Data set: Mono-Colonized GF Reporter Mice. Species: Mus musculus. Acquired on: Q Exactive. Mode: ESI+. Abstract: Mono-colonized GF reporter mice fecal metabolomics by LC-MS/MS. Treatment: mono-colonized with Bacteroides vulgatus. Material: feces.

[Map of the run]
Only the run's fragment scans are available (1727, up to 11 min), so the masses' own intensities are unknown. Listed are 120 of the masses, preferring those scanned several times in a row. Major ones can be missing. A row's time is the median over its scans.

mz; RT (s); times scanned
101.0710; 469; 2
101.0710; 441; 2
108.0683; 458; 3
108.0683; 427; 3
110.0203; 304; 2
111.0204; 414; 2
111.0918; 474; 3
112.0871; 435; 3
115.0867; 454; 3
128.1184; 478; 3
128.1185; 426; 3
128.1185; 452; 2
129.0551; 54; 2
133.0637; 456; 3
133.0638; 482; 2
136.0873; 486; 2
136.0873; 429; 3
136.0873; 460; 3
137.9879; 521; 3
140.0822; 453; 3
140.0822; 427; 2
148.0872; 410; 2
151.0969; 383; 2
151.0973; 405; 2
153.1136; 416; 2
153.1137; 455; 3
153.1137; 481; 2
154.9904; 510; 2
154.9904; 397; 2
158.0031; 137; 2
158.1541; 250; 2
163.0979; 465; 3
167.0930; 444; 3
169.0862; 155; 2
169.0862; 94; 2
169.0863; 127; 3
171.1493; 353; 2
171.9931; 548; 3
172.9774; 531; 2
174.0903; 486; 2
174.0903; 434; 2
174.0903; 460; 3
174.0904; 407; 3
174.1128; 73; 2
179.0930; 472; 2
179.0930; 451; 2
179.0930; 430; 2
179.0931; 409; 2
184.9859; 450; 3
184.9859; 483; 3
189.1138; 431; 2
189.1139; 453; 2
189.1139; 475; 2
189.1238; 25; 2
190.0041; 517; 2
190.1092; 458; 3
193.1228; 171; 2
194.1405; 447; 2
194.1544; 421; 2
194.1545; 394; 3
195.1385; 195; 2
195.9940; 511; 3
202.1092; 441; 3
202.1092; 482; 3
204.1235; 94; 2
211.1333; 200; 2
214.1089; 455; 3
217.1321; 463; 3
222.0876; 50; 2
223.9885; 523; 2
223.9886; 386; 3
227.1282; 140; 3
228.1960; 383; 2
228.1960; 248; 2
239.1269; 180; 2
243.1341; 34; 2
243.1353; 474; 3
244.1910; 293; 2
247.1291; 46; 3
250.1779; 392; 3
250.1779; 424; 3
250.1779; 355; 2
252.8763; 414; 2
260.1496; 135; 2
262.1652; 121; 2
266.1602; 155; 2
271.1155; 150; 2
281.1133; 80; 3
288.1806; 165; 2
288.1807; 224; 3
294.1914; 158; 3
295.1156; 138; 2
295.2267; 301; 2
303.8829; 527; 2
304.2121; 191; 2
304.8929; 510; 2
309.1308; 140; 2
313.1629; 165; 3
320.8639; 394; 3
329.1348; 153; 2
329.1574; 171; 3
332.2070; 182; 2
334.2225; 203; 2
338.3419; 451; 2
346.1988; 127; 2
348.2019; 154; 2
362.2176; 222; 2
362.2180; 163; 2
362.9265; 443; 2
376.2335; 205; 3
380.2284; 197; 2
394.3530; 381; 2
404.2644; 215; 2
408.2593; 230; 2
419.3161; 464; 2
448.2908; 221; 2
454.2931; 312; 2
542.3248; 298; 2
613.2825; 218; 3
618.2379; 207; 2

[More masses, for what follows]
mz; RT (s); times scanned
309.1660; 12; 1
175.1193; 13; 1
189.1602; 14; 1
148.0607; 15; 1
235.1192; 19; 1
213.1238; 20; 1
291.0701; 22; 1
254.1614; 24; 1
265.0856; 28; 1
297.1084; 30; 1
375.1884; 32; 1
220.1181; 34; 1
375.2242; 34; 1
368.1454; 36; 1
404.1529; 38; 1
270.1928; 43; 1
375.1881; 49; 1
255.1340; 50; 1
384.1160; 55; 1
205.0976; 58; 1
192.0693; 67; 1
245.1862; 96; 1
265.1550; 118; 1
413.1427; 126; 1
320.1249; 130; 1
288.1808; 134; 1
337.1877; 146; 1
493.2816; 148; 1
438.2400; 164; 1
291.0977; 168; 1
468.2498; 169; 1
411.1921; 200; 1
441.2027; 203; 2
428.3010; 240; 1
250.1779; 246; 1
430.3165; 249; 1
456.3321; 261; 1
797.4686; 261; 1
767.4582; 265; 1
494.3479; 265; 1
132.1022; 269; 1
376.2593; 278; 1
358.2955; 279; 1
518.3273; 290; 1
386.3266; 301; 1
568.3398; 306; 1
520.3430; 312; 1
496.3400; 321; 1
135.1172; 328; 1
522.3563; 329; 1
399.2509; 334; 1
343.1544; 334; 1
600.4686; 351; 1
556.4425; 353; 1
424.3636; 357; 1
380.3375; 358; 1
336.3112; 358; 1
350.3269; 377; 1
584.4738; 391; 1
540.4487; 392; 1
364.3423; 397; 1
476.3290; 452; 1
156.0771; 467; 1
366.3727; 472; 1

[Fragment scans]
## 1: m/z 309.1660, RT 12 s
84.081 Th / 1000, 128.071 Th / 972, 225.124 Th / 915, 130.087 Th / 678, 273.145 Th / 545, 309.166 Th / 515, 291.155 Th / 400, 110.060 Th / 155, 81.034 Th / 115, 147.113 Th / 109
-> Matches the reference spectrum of fructosyl-lysine. Formula C12H24N2O7, ion [M+H]+, structure NC(CCCCNCC(=O)C(O)C(O)C(O)CO)C(=O)O.
Annotated peaks:
- 309.166 C12H25N2O7+ precursor
- 291.155 C12H23N2O6+ (H2O lost)
- 273.145 C12H21N2O5+ (2 H2O lost)
- 225.124 C11H17N2O3+
- 147.113 C6H15N2O2+ (piece *NCCCCC(N)C(=O)O)
- 130.087 C6H12NO2+ (piece *CCCCC(N)C(=O)O)
- 128.071 C6H10NO2+
- 110.060 C6H8NO+
- 84.081 C5H10N+
- 81.034 C5H5O+

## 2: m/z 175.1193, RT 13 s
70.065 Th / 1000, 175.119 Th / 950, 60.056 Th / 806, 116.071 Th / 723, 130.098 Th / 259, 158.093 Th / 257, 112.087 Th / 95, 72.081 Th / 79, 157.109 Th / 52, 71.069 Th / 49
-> [M+H]+, C6H14N4O2, N=C(N)NCCCC(N)C(=O)O, Arginine [level 2].
Annotated peaks:
- 175.119 C6H15N4O2+ precursor
- 158.093 C6H12N3O2+ (NH3 lost)
- 157.109 C6H13N4O+ (H2O lost)
- 130.098 C5H12N3O+ (CH3NO lost)
- 116.071 C5H10NO2+ (piece *CCCC(N)C(=O)O)
- 112.087 C5H10N3+ (CH5NO2 lost)
- 72.081 C4H10N+
- 70.065 C4H8N+

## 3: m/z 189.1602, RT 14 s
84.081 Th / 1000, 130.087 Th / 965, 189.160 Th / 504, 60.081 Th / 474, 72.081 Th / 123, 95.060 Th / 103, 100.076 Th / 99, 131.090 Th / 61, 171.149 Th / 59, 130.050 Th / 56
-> Level 2: Nepsilon,nepsilon,nepsilon-trimethyllysine | C9H20N2O2 | [M+H]+ | C[N+](C)(C)CCCCC(N)C(=O)[O-].
Annotated peaks:
- 189.160 C9H21N2O2+ precursor
- 130.087 C6H12NO2+ (C3H9N lost)
- 84.081 C5H10N+
- 60.081 C3H10N+ protonated trimethylamine

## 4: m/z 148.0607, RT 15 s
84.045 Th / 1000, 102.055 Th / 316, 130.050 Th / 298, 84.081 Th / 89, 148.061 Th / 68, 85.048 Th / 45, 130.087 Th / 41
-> glutamic acid, C5H9NO4, [M+H]+, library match (level 2). SMILES NC(CCC(=O)O)C(=O)O.
Annotated peaks:
- 148.061 C5H10NO4+ precursor
- 130.050 C5H8NO3+ (H2O lost)
- 102.055 C4H8NO2+ (CH2O2 lost)
- 84.045 C4H6NO+ (CH2O2 + H2O lost)

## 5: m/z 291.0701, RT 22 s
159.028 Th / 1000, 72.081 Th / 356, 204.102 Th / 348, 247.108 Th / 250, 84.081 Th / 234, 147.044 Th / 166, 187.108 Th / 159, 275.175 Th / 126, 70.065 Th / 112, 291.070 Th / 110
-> [M+Na]+ of C10H12N4O5; a weak lead is Inosine, O=c1nc[nH]c2c1ncn2C1OC(CO)C(O)C1O or something close to it. (p = 0.66).
Ranked candidates for C10H12N4O5 [M+Na]+:
- Inosine, O=c1nc[nH]c2c1ncn2C1OC(CO)C(O)C1O: 0.34
- other: 0.66
Annotated peaks:
- 291.070 C10H12N4NaO5+ precursor
- 159.028 C5H4N4NaO+
- 84.081 C5H10N+
- 72.081 C4H10N+
- 70.065 C4H8N+

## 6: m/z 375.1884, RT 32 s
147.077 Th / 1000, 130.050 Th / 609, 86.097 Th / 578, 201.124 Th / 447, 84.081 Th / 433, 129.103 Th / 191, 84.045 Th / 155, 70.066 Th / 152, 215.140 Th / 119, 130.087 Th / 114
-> [M+H]+ of C15H26N4O7; a weak lead is Leu-Asp-Gln, CC(C)CC(N)C(=O)NC(CC(=O)O)C(=O)NC(CCC(N)=O)C(=O)O or something close to it. (p = 0.51).
Annotated peaks:
- 215.140 C10H19N2O3+
- 201.124 C9H17N2O3+
- 147.077 C5H11N2O3+
- 130.087 C6H12NO2+
- 130.050 C5H8NO3+
- 129.103 C6H13N2O+
- 86.097 C5H12N+
- 84.081 C5H10N+
- 84.045 C4H6NO+
- 70.066 C4H8N+

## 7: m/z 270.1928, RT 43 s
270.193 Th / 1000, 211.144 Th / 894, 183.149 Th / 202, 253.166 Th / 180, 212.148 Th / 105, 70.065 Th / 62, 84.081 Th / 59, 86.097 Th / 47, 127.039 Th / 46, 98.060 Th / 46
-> [M+H]+ of C12H23N5O2; a weak lead is cyclo(L-Leu-Arg), CC(C)CC1NC(=O)C(CCCNC(=N)N)NC1=O or something close to it. (p = 0.51).
Ranked candidates for C12H23N5O2 [M+H]+:
- cyclo(L-Leu-Arg), CC(C)CC1NC(=O)C(CCCNC(=N)N)NC1=O: 0.36
- CCC(C)C1NC(=O)C(CCCNC(=N)N)NC1=O (in silico): 0.08
- other: 0.56
Annotated peaks:
- 270.193 C12H24N5O2+ precursor
- 253.166 C12H21N4O2+ (NH3 lost)
- 211.144 C11H19N2O2+ (CH5N3 lost)
- 183.149 C10H19N2O+ (C2H5N3O lost)
- 98.060 C5H8NO+
- 86.097 C5H12N+
- 84.081 C5H10N+
- 70.065 C4H8N+

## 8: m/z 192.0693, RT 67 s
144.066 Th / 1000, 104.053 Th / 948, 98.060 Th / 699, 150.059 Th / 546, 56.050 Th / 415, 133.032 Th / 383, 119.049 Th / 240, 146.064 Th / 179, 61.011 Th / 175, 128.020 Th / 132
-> Neutral formula C7H13NO3S ([M+H]+); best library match N-acetyl-dl-methionine, SMILES CSCCC(N=C(C)O)C(=O)O. Alternative with the same formula: CCCC(=O)NC(CS)C(=O)O.
Annotated peaks:
- 150.059 C5H12NO2S+ (C2H2O lost)
- 146.064 C6H12NOS+ (CH2O2 lost)
- 144.066 C6H10NO3+ (CH4S lost)
- 133.032 C5H9O2S+ (C2H5NO lost)
- 104.053 C4H10NS+ (C3H4O3 lost)
- 98.060 C5H8NO+ (C2H6O2S lost)
- 61.011 C2H5S+
- 56.050 C3H6N+

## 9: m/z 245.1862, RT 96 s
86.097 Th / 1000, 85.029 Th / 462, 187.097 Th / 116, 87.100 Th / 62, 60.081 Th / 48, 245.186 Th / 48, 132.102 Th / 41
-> [M+H]+ of C12H24N2O3; a weak lead is Leucylleucine, CC(C)CC(N)C(=O)NC(CC(C)C)C(=O)O or something close to it. (p = 0.54).
Annotated peaks:
- 245.186 C12H25N2O3+ precursor
- 132.102 C6H14NO2+
- 86.097 C5H12N+
- 85.029 C4H5O2+
- 60.081 C3H10N+

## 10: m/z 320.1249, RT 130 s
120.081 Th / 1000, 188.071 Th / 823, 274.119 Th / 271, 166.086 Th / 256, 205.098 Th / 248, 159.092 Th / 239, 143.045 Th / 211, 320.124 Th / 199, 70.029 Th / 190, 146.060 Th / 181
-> [M+H]+ of C15H17N3O5; a weak lead is aspartyltryptophan, NC(CC(=O)O)C(=O)NC(Cc1c[nH]c2ccccc12)C(=O)O or something close to it. (p = 0.51).
Ranked candidates for C15H17N3O5 [M+H]+:
- aspartyltryptophan, NC(CC(=O)O)C(=O)NC(Cc1c[nH]c2ccccc12)C(=O)O: 0.12
- other: 0.88
Annotated peaks:
- 320.124 C15H18N3O5+ precursor
- 274.119 C14H16N3O3+ (CH2O2 lost)
- 205.098 C11H13N2O2+
- 188.071 C11H10NO2+
- 166.086 C9H12NO2+
- 159.092 C10H11N2+
- 146.060 C9H8NO+
- 143.045 C5H7N2O3+
- 120.081 C8H10N+
- 70.029 C3H4NO+

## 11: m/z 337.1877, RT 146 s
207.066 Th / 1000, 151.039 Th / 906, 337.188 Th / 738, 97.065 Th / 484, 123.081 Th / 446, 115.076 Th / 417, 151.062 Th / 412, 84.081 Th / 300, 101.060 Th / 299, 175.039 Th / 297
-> Likely Sinapoylagmatine, COc1cc(C=CC(=O)NCCCCN=C(N)N)cc(OC)c1O or a close isomer (C16H24N4O4, [M+H]+). (p = 0.73).
Annotated peaks:
- 337.188 C16H25N4O4+ precursor
- 207.066 C11H11O4+
- 175.039 C10H7O3+
- 151.062 C6H7N4O+
- 151.039 C8H7O3+
- 123.081 C8H11O+
- 115.076 C6H11O2+
- 101.060 C5H9O2+
- 97.065 C6H9O+
- 84.081 C5H10N+

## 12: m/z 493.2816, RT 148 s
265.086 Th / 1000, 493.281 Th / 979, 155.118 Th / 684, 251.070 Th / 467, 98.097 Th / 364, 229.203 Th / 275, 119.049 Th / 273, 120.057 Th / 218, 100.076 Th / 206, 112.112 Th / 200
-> [M+H]+ of C28H36N4O4; a weak lead is O=C1C2c3cc(ccc3OC2c2ccc(O)cc2)C2CC(O)=NCCCN1CCCCNCCCN2 or something close to it. (p = 0.51).
Ranked candidates for C28H36N4O4 [M+H]+:
- O=C1C2c3cc(ccc3OC2c2ccc(O)cc2)C2CC(O)=NCCCN1CCCCNCCCN2: 0.35
- O=C1CC2NCCCNCCCCN(CCCN1)C(=O)C=Cc1ccc(O)c(c1)Oc1ccc2cc1: 0.12
- O=C1CC2NCCCNCCCCN(CCCN1)C(=O)C1c3c(cccc32)OC1c1ccc(O)cc1: 0.11
- O=C1CC2NCCCCNCCCN(CCCN1)C(=O)C1c3cc2ccc3OC1c1ccc(O)cc1: 0.06
- other: 0.36
Annotated peaks:
- 493.281 C28H37N4O4+ precursor
- 265.086 C17H13O3+
- 251.070 C16H11O3+
- 229.203 C11H25N4O+
- 155.118 C8H15N2O+
- 120.057 C8H8O+•
- 119.049 C8H7O+
- 112.112 C7H14N+
- 100.076 C5H10NO+
- 98.097 C6H12N+

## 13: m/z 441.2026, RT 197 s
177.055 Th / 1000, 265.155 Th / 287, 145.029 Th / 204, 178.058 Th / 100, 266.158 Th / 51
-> [M+H]+ of Diferuloyl putrescine (C24H28N2O6); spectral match. COc1cc(C=CC(=O)NCCCCNC(=O)C=Cc2ccc(O)c(OC)c2)ccc1O.
Annotated peaks:
- 265.155 C14H21N2O3+ (piece *NCCCCNC(=O)C=Cc1ccc(O)c(OC)c1)
- 177.055 C10H9O3+ feruloyl acylium
- 145.029 C9H5O2+

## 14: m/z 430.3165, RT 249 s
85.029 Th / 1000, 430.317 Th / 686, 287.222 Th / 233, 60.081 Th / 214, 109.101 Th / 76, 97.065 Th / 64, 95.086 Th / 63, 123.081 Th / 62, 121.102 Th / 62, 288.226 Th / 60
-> Lipid: CAR 16:1;O2 (C23H43NO6, [M+H]+). Only the carbons, unsaturation and extra oxygens of the chain are known.
Annotated peaks:
- 430.317 C23H44NO6+ precursor
- 287.222 C16H31O4+
- 123.081 C8H11O+
- 121.102 C9H13+
- 109.101 C8H13+
- 97.065 C6H9O+
- 95.086 C7H11+
- 85.029 C4H5O2+
- 60.081 C3H10N+

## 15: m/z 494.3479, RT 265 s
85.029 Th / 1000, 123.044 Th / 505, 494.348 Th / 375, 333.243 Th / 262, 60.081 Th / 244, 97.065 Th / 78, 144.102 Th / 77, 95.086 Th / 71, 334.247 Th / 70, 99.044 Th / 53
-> acylcarnitine; CAR 21:4;O2; C28H47NO6; [M+H]+. Only the carbons, unsaturation and extra oxygens of the chain are known.
Annotated peaks:
- 494.348 C28H48NO6+ precursor
- 333.243 C21H33O3+
- 144.102 C7H14NO2+
- 123.044 C7H7O2+
- 99.044 C5H7O2+
- 97.065 C6H9O+
- 95.086 C7H11+
- 85.029 C4H5O2+
- 60.081 C3H10N+

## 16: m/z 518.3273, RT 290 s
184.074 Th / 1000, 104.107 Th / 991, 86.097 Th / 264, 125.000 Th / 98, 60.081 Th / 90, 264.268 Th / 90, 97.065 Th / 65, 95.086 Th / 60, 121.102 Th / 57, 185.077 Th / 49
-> Level 3: LPC 18:3 | C26H48NO7P | [M+H]+. Double-bond position and branching are not determined.
Annotated peaks:
- 264.268 C18H34N+
- 184.074 C5H15NO4P+
- 125.000 C2H6O4P+
- 121.102 C9H13+
- 104.107 C5H14NO+
- 97.065 C6H9O+
- 95.086 C7H11+
- 86.097 C5H12N+
- 60.081 C3H10N+

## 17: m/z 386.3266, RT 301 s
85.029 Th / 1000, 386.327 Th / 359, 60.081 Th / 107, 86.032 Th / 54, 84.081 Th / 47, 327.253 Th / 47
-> Lipid: CAR 15:0 (C22H43NO4, [M+H]+). Branching and the place of the chain on the backbone are not determined.
Annotated peaks:
- 386.327 C22H44NO4+ precursor
- 327.253 C19H35O4+ (C3H9N lost)
- 85.029 C4H5O2+
- 84.081 C5H10N+
- 60.081 C3H10N+

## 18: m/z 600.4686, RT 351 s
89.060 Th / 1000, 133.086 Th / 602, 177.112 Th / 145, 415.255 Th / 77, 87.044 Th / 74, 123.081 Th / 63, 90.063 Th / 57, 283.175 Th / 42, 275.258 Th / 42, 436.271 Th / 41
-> Likely Polidocanol, CCCCCCCCCCCCOCCOCCOCCOCCOCCOCCOCCOCCOCCO or a close isomer (C30H62O10, [M+NH4]+). (p = 0.83). Class: Organooxygen compounds.
Annotated peaks:
- 415.255 C18H39O10+
- 283.175 C12H27O7+
- 275.258 C16H35O3+
- 177.112 C8H17O4+
- 133.086 C6H13O3+
- 123.081 C8H11O+
- 89.060 C4H9O2+
- 87.044 C4H7O2+

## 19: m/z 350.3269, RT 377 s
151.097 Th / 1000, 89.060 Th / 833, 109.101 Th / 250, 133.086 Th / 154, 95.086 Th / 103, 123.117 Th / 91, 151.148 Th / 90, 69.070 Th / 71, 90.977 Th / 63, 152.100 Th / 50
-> [M+NH4]+ of C19H40O4; a weak lead is 2-[2-(2-tridecoxyethoxy)ethoxy]ethanol, CCCCCCCCCCCCCOCCOCCOCCO or something close to it. (p = 0.51). Class: Organooxygen compounds.
Ranked candidates for C19H40O4 [M+NH4]+:
- 2-[2-(2-tridecoxyethoxy)ethoxy]ethanol, CCCCCCCCCCCCCOCCOCCOCCO: 0.38
- 2-[2-(2-tridecan-2-yloxyethoxy)ethoxy]ethanol, CCCCCCCCCCCC(C)OCCOCCOCCO: 0.05
- 2-[2-[2-(11-methyldodecoxy)ethoxy]ethoxy]ethanol, CC(C)CCCCCCCCCCOCCOCCOCCO: 0.04
- other: 0.53
Annotated peaks:
- 151.148 C11H19+
- 151.097 C6H15O4+
- 123.117 C9H15+
- 109.101 C8H13+
- 95.086 C7H11+
- 69.070 C5H9+

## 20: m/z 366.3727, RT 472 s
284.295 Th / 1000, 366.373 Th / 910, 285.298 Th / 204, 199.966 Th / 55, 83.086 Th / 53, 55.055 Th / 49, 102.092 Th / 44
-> Likely N-cyclohexyloctadecanamide, CCCCCCCCCCCCCCCCCC(=O)NC1CCCCC1 or a close isomer (C24H47NO, [M+H]+). (p = 0.77). Class: Fatty Acyls.
Annotated peaks:
- 366.373 C24H48NO+ precursor
- 284.295 C18H38NO+ (C6H10 lost)
- 102.092 C5H12NO+
- 83.086 C6H11+
- 55.055 C4H7+

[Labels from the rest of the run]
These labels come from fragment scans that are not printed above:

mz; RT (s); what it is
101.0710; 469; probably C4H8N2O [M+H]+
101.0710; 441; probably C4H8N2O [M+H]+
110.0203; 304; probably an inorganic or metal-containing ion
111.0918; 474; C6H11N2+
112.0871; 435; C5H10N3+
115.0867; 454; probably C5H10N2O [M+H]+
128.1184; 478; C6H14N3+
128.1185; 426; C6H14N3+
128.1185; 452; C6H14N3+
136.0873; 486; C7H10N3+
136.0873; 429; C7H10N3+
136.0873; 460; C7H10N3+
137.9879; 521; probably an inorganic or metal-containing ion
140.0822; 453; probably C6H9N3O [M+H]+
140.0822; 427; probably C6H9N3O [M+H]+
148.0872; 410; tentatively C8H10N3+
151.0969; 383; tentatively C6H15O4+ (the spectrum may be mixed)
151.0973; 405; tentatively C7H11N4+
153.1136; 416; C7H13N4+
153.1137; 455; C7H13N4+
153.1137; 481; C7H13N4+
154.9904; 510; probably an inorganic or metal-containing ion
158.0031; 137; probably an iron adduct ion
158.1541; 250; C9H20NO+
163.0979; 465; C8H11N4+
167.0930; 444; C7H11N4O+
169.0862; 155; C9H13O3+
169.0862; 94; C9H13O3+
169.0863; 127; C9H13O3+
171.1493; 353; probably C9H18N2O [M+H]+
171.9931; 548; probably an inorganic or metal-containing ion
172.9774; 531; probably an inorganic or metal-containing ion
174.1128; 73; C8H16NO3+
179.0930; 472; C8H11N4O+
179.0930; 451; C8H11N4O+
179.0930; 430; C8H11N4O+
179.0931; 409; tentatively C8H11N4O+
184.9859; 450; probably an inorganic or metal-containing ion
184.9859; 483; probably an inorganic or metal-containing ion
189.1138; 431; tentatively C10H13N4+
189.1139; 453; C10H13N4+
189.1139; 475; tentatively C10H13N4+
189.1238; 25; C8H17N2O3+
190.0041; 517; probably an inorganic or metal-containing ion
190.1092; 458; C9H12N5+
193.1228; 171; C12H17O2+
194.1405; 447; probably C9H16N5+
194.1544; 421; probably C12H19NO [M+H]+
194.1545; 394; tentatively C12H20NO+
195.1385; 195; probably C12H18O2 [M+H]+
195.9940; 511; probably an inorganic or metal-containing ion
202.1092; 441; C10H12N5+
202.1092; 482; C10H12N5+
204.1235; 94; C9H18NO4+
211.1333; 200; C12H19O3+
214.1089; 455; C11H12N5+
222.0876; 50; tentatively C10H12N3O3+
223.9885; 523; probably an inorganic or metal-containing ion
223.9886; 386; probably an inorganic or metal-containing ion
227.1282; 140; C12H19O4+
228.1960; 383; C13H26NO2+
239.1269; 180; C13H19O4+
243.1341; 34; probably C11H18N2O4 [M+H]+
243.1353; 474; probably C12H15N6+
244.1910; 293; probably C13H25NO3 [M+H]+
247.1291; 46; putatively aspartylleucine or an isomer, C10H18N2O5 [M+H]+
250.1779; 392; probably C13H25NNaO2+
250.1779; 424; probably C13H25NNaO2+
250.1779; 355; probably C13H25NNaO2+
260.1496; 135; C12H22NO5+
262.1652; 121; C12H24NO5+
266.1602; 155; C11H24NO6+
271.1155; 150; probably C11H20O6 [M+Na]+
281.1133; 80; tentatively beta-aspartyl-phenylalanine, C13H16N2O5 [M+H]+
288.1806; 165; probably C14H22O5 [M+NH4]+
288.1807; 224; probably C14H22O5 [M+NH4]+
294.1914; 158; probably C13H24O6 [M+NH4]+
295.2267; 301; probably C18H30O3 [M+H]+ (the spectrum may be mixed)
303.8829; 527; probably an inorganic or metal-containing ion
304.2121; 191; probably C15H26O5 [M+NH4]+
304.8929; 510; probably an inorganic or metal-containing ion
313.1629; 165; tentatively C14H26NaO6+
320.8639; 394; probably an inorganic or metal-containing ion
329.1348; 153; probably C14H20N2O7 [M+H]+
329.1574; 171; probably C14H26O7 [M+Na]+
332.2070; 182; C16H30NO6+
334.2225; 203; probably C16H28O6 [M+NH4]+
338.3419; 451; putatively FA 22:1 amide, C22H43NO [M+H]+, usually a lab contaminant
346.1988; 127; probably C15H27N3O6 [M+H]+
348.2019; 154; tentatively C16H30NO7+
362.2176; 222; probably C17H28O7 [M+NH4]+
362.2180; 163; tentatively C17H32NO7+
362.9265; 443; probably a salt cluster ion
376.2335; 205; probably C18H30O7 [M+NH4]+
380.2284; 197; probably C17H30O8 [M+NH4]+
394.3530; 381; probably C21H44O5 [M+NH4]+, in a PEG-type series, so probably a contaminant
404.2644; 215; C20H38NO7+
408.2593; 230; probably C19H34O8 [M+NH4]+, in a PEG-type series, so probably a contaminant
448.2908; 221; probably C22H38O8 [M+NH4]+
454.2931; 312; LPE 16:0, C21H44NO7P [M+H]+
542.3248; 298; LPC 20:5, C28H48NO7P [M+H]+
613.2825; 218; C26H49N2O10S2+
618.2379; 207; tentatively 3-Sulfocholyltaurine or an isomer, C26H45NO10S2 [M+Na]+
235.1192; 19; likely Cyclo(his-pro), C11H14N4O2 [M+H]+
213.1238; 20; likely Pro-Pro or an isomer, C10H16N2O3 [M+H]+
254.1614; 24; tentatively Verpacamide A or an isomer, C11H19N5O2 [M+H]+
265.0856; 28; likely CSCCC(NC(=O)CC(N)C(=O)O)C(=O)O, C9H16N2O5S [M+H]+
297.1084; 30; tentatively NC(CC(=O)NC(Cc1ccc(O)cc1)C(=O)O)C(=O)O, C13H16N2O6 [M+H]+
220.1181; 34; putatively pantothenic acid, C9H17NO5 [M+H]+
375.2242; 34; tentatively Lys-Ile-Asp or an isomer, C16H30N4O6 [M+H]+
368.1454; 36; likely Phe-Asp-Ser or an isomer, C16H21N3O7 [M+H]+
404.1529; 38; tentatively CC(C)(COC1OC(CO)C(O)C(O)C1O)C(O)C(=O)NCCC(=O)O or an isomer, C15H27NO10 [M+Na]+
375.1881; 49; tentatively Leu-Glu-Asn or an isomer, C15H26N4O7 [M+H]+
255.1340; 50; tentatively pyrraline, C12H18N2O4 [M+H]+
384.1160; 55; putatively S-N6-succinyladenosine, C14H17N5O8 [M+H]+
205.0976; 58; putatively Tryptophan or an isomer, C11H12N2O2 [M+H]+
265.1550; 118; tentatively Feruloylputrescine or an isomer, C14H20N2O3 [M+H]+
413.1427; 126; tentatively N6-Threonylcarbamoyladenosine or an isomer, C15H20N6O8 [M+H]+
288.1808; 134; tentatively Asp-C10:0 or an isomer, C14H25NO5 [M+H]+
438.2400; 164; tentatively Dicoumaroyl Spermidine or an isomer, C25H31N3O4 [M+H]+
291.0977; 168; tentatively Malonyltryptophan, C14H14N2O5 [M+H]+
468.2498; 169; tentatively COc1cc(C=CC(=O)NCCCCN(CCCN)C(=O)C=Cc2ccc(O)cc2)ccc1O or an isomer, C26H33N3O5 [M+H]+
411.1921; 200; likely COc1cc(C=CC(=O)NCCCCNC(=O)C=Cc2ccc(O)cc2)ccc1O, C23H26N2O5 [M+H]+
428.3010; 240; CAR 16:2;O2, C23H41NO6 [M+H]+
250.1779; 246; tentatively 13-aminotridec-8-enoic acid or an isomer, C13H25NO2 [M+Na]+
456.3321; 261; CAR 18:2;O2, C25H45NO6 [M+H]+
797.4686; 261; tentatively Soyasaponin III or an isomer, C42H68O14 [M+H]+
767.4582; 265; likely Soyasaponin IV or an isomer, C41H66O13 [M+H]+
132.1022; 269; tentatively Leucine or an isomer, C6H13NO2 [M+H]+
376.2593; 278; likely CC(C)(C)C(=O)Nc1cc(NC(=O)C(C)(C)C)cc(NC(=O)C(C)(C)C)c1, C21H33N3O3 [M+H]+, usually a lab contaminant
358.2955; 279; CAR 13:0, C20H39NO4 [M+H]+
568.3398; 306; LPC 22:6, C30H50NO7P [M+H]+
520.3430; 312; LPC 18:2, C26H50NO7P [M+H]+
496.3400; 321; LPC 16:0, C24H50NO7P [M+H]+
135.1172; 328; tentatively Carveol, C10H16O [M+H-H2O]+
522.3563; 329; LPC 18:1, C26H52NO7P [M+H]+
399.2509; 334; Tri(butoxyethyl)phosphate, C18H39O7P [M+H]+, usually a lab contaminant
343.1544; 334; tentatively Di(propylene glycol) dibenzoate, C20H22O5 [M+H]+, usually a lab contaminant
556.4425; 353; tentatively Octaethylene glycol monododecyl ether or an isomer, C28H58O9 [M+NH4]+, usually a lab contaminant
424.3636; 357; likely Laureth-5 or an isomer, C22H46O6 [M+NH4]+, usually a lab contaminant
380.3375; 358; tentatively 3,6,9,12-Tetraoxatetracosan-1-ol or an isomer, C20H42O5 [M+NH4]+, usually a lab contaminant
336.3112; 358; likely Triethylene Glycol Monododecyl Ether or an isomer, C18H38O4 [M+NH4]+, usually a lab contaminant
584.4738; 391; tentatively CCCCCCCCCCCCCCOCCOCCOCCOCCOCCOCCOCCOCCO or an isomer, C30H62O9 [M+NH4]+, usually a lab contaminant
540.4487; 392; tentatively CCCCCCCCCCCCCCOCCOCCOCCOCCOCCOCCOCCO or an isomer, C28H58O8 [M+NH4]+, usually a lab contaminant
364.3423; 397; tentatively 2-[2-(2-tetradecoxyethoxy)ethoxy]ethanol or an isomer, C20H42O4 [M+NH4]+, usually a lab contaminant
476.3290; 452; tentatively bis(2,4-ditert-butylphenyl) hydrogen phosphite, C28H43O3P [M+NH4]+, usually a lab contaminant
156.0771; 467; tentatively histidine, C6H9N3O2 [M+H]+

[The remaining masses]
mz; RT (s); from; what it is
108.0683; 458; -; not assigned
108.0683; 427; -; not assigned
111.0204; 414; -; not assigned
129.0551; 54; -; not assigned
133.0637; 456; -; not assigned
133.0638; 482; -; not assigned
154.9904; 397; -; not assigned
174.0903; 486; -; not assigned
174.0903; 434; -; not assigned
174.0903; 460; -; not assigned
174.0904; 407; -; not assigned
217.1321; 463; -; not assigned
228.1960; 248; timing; probably [M+H]+ of the molecule that gives 250.1779 (tentatively 13-aminotridec-8-enoic acid or an isomer)
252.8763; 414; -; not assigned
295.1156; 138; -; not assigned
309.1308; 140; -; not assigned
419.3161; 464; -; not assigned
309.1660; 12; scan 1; putatively fructosyl-lysine, C12H24N2O7 [M+H]+
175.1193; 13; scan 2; putatively Arginine, C6H14N4O2 [M+H]+
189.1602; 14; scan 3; putatively Nepsilon,nepsilon,nepsilon-trimethyllysine, C9H20N2O2 [M+H]+
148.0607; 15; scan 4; putatively glutamic acid, C5H9NO4 [M+H]+
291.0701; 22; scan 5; tentatively Inosine or an isomer, C10H12N4O5 [M+Na]+
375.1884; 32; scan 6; tentatively Leu-Asp-Gln or an isomer, C15H26N4O7 [M+H]+
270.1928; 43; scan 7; tentatively cyclo(L-Leu-Arg) or an isomer, C12H23N5O2 [M+H]+
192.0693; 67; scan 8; putatively N-acetyl-dl-methionine or an isomer, C7H13NO3S [M+H]+
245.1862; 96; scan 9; tentatively Leucylleucine or an isomer, C12H24N2O3 [M+H]+
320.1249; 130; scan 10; tentatively aspartyltryptophan or an isomer, C15H17N3O5 [M+H]+
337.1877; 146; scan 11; likely Sinapoylagmatine or an isomer, C16H24N4O4 [M+H]+
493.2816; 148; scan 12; tentatively O=C1C2c3cc(ccc3OC2c2ccc(O)cc2)C2CC(O)=NCCCN1CCCCNCCCN2 or an isomer, C28H36N4O4 [M+H]+
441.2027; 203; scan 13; putatively Diferuloyl putrescine, C24H28N2O6 [M+H]+
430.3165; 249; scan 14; CAR 16:1;O2, C23H43NO6 [M+H]+
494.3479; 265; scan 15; CAR 21:4;O2, C28H47NO6 [M+H]+
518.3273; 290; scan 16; LPC 18:3, C26H48NO7P [M+H]+
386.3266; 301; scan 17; CAR 15:0, C22H43NO4 [M+H]+
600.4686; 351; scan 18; likely Polidocanol or an isomer, C30H62O10 [M+NH4]+, usually a lab contaminant
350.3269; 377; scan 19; tentatively 2-[2-(2-tridecoxyethoxy)ethoxy]ethanol or an isomer, C19H40O4 [M+NH4]+, usually a lab contaminant
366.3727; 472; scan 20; likely N-cyclohexyloctadecanamide or an isomer, C24H47NO [M+H]+, usually a lab contaminant

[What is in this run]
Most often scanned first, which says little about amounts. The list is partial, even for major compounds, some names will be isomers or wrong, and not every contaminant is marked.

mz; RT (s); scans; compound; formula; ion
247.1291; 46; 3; putatively aspartylleucine or an isomer; C10H18N2O5; [M+H]+
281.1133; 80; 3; tentatively beta-aspartyl-phenylalanine; C13H16N2O5; [M+H]+
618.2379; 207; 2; tentatively 3-Sulfocholyltaurine or an isomer; C26H45NO10S2; [M+Na]+
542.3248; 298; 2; LPC 20:5; C28H48NO7P; [M+H]+
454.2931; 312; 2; LPE 16:0; C21H44NO7P; [M+H]+
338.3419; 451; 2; putatively FA 22:1 amide, usually a lab contaminant; C22H43NO; [M+H]+
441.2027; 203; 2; putatively Diferuloyl putrescine; C24H28N2O6; [M+H]+
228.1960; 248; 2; tentatively 13-aminotridec-8-enoic acid or an isomer; C13H25NO2; probably [M+H]+
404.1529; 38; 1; tentatively CC(C)(COC1OC(CO)C(O)C(O)C1O)C(O)C(=O)NCCC(=O)O or an isomer; C15H27NO10; [M+Na]+
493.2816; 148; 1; tentatively O=C1C2c3cc(ccc3OC2c2ccc(O)cc2)C2CC(O)=NCCCN1CCCCNCCCN2 or an isomer; C28H36N4O4; [M+H]+
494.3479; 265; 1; CAR 21:4;O2; C28H47NO6; [M+H]+
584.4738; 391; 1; tentatively CCCCCCCCCCCCCCOCCOCCOCCOCCOCCOCCOCCOCCO or an isomer, usually a lab contaminant; C30H62O9; [M+NH4]+
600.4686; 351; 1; likely Polidocanol or an isomer, usually a lab contaminant; C30H62O10; [M+NH4]+
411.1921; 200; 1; likely COc1cc(C=CC(=O)NCCCCNC(=O)C=Cc2ccc(O)cc2)ccc1O; C23H26N2O5; [M+H]+
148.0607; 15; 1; putatively glutamic acid; C5H9NO4; [M+H]+
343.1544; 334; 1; tentatively Di(propylene glycol) dibenzoate, usually a lab contaminant; C20H22O5; [M+H]+
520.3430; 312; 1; LPC 18:2; C26H50NO7P; [M+H]+
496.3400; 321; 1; LPC 16:0; C24H50NO7P; [M+H]+
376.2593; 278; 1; likely CC(C)(C)C(=O)Nc1cc(NC(=O)C(C)(C)C)cc(NC(=O)C(C)(C)C)c1, usually a lab contaminant; C21H33N3O3; [M+H]+
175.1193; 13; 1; putatively Arginine; C6H14N4O2; [M+H]+
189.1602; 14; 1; putatively Nepsilon,nepsilon,nepsilon-trimethyllysine; C9H20N2O2; [M+H]+
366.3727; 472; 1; likely N-cyclohexyloctadecanamide or an isomer, usually a lab contaminant; C24H47NO; [M+H]+
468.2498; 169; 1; tentatively COc1cc(C=CC(=O)NCCCCN(CCCN)C(=O)C=Cc2ccc(O)cc2)ccc1O or an isomer; C26H33N3O5; [M+H]+
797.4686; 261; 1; tentatively Soyasaponin III or an isomer; C42H68O14; [M+H]+
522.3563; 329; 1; LPC 18:1; C26H52NO7P; [M+H]+
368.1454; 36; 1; likely Phe-Asp-Ser or an isomer; C16H21N3O7; [M+H]+
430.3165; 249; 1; CAR 16:1;O2; C23H43NO6; [M+H]+
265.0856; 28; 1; likely CSCCC(NC(=O)CC(N)C(=O)O)C(=O)O; C9H16N2O5S; [M+H]+
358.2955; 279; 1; CAR 13:0; C20H39NO4; [M+H]+
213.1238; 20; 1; likely Pro-Pro or an isomer; C10H16N2O3; [M+H]+
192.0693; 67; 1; putatively N-acetyl-dl-methionine or an isomer; C7H13NO3S; [M+H]+
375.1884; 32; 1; tentatively Leu-Asp-Gln or an isomer; C15H26N4O7; [M+H]+
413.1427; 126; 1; tentatively N6-Threonylcarbamoyladenosine or an isomer; C15H20N6O8; [M+H]+
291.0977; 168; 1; tentatively Malonyltryptophan; C14H14N2O5; [M+H]+
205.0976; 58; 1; putatively Tryptophan or an isomer; C11H12N2O2; [M+H]+
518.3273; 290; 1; LPC 18:3; C26H48NO7P; [M+H]+
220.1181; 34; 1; putatively pantothenic acid; C9H17NO5; [M+H]+
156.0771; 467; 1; tentatively histidine; C6H9N3O2; [M+H]+
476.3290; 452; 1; tentatively bis(2,4-ditert-butylphenyl) hydrogen phosphite, usually a lab contaminant; C28H43O3P; [M+NH4]+
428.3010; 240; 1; CAR 16:2;O2; C23H41NO6; [M+H]+
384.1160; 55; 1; putatively S-N6-succinyladenosine; C14H17N5O8; [M+H]+
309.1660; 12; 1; putatively fructosyl-lysine; C12H24N2O7; [M+H]+
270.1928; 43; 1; tentatively cyclo(L-Leu-Arg) or an isomer; C12H23N5O2; [M+H]+
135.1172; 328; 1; tentatively Carveol; C10H16O; [M+H-H2O]+
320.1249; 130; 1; tentatively aspartyltryptophan or an isomer; C15H17N3O5; [M+H]+
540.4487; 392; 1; tentatively CCCCCCCCCCCCCCOCCOCCOCCOCCOCCOCCOCCO or an isomer, usually a lab contaminant; C28H58O8; [M+NH4]+
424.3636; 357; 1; likely Laureth-5 or an isomer, usually a lab contaminant; C22H46O6; [M+NH4]+
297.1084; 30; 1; tentatively NC(CC(=O)NC(Cc1ccc(O)cc1)C(=O)O)C(=O)O; C13H16N2O6; [M+H]+
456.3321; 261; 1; CAR 18:2;O2; C25H45NO6; [M+H]+
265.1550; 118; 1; tentatively Feruloylputrescine or an isomer; C14H20N2O3; [M+H]+
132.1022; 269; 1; tentatively Leucine or an isomer; C6H13NO2; [M+H]+
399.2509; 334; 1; Tri(butoxyethyl)phosphate, usually a lab contaminant; C18H39O7P; [M+H]+
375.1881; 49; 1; tentatively Leu-Glu-Asn or an isomer; C15H26N4O7; [M+H]+
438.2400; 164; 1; tentatively Dicoumaroyl Spermidine or an isomer; C25H31N3O4; [M+H]+
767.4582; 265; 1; likely Soyasaponin IV or an isomer; C41H66O13; [M+H]+
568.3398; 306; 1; LPC 22:6; C30H50NO7P; [M+H]+
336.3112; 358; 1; likely Triethylene Glycol Monododecyl Ether or an isomer, usually a lab contaminant; C18H38O4; [M+NH4]+
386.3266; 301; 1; CAR 15:0; C22H43NO4; [M+H]+
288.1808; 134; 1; tentatively Asp-C10:0 or an isomer; C14H25NO5; [M+H]+
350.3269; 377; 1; tentatively 2-[2-(2-tridecoxyethoxy)ethoxy]ethanol or an isomer, usually a lab contaminant; C19H40O4; [M+NH4]+
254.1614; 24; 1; tentatively Verpacamide A or an isomer; C11H19N5O2; [M+H]+
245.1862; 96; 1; tentatively Leucylleucine or an isomer; C12H24N2O3; [M+H]+
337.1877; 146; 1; likely Sinapoylagmatine or an isomer; C16H24N4O4; [M+H]+
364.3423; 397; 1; tentatively 2-[2-(2-tetradecoxyethoxy)ethoxy]ethanol or an isomer, usually a lab contaminant; C20H42O4; [M+NH4]+
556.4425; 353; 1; tentatively Octaethylene glycol monododecyl ether or an isomer, usually a lab contaminant; C28H58O9; [M+NH4]+
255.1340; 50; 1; tentatively pyrraline; C12H18N2O4; [M+H]+
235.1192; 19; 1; likely Cyclo(his-pro); C11H14N4O2; [M+H]+
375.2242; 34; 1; tentatively Lys-Ile-Asp or an isomer; C16H30N4O6; [M+H]+
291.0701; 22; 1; tentatively Inosine or an isomer; C10H12N4O5; [M+Na]+
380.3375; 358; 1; tentatively 3,6,9,12-Tetraoxatetracosan-1-ol or an isomer, usually a lab contaminant; C20H42O5; [M+NH4]+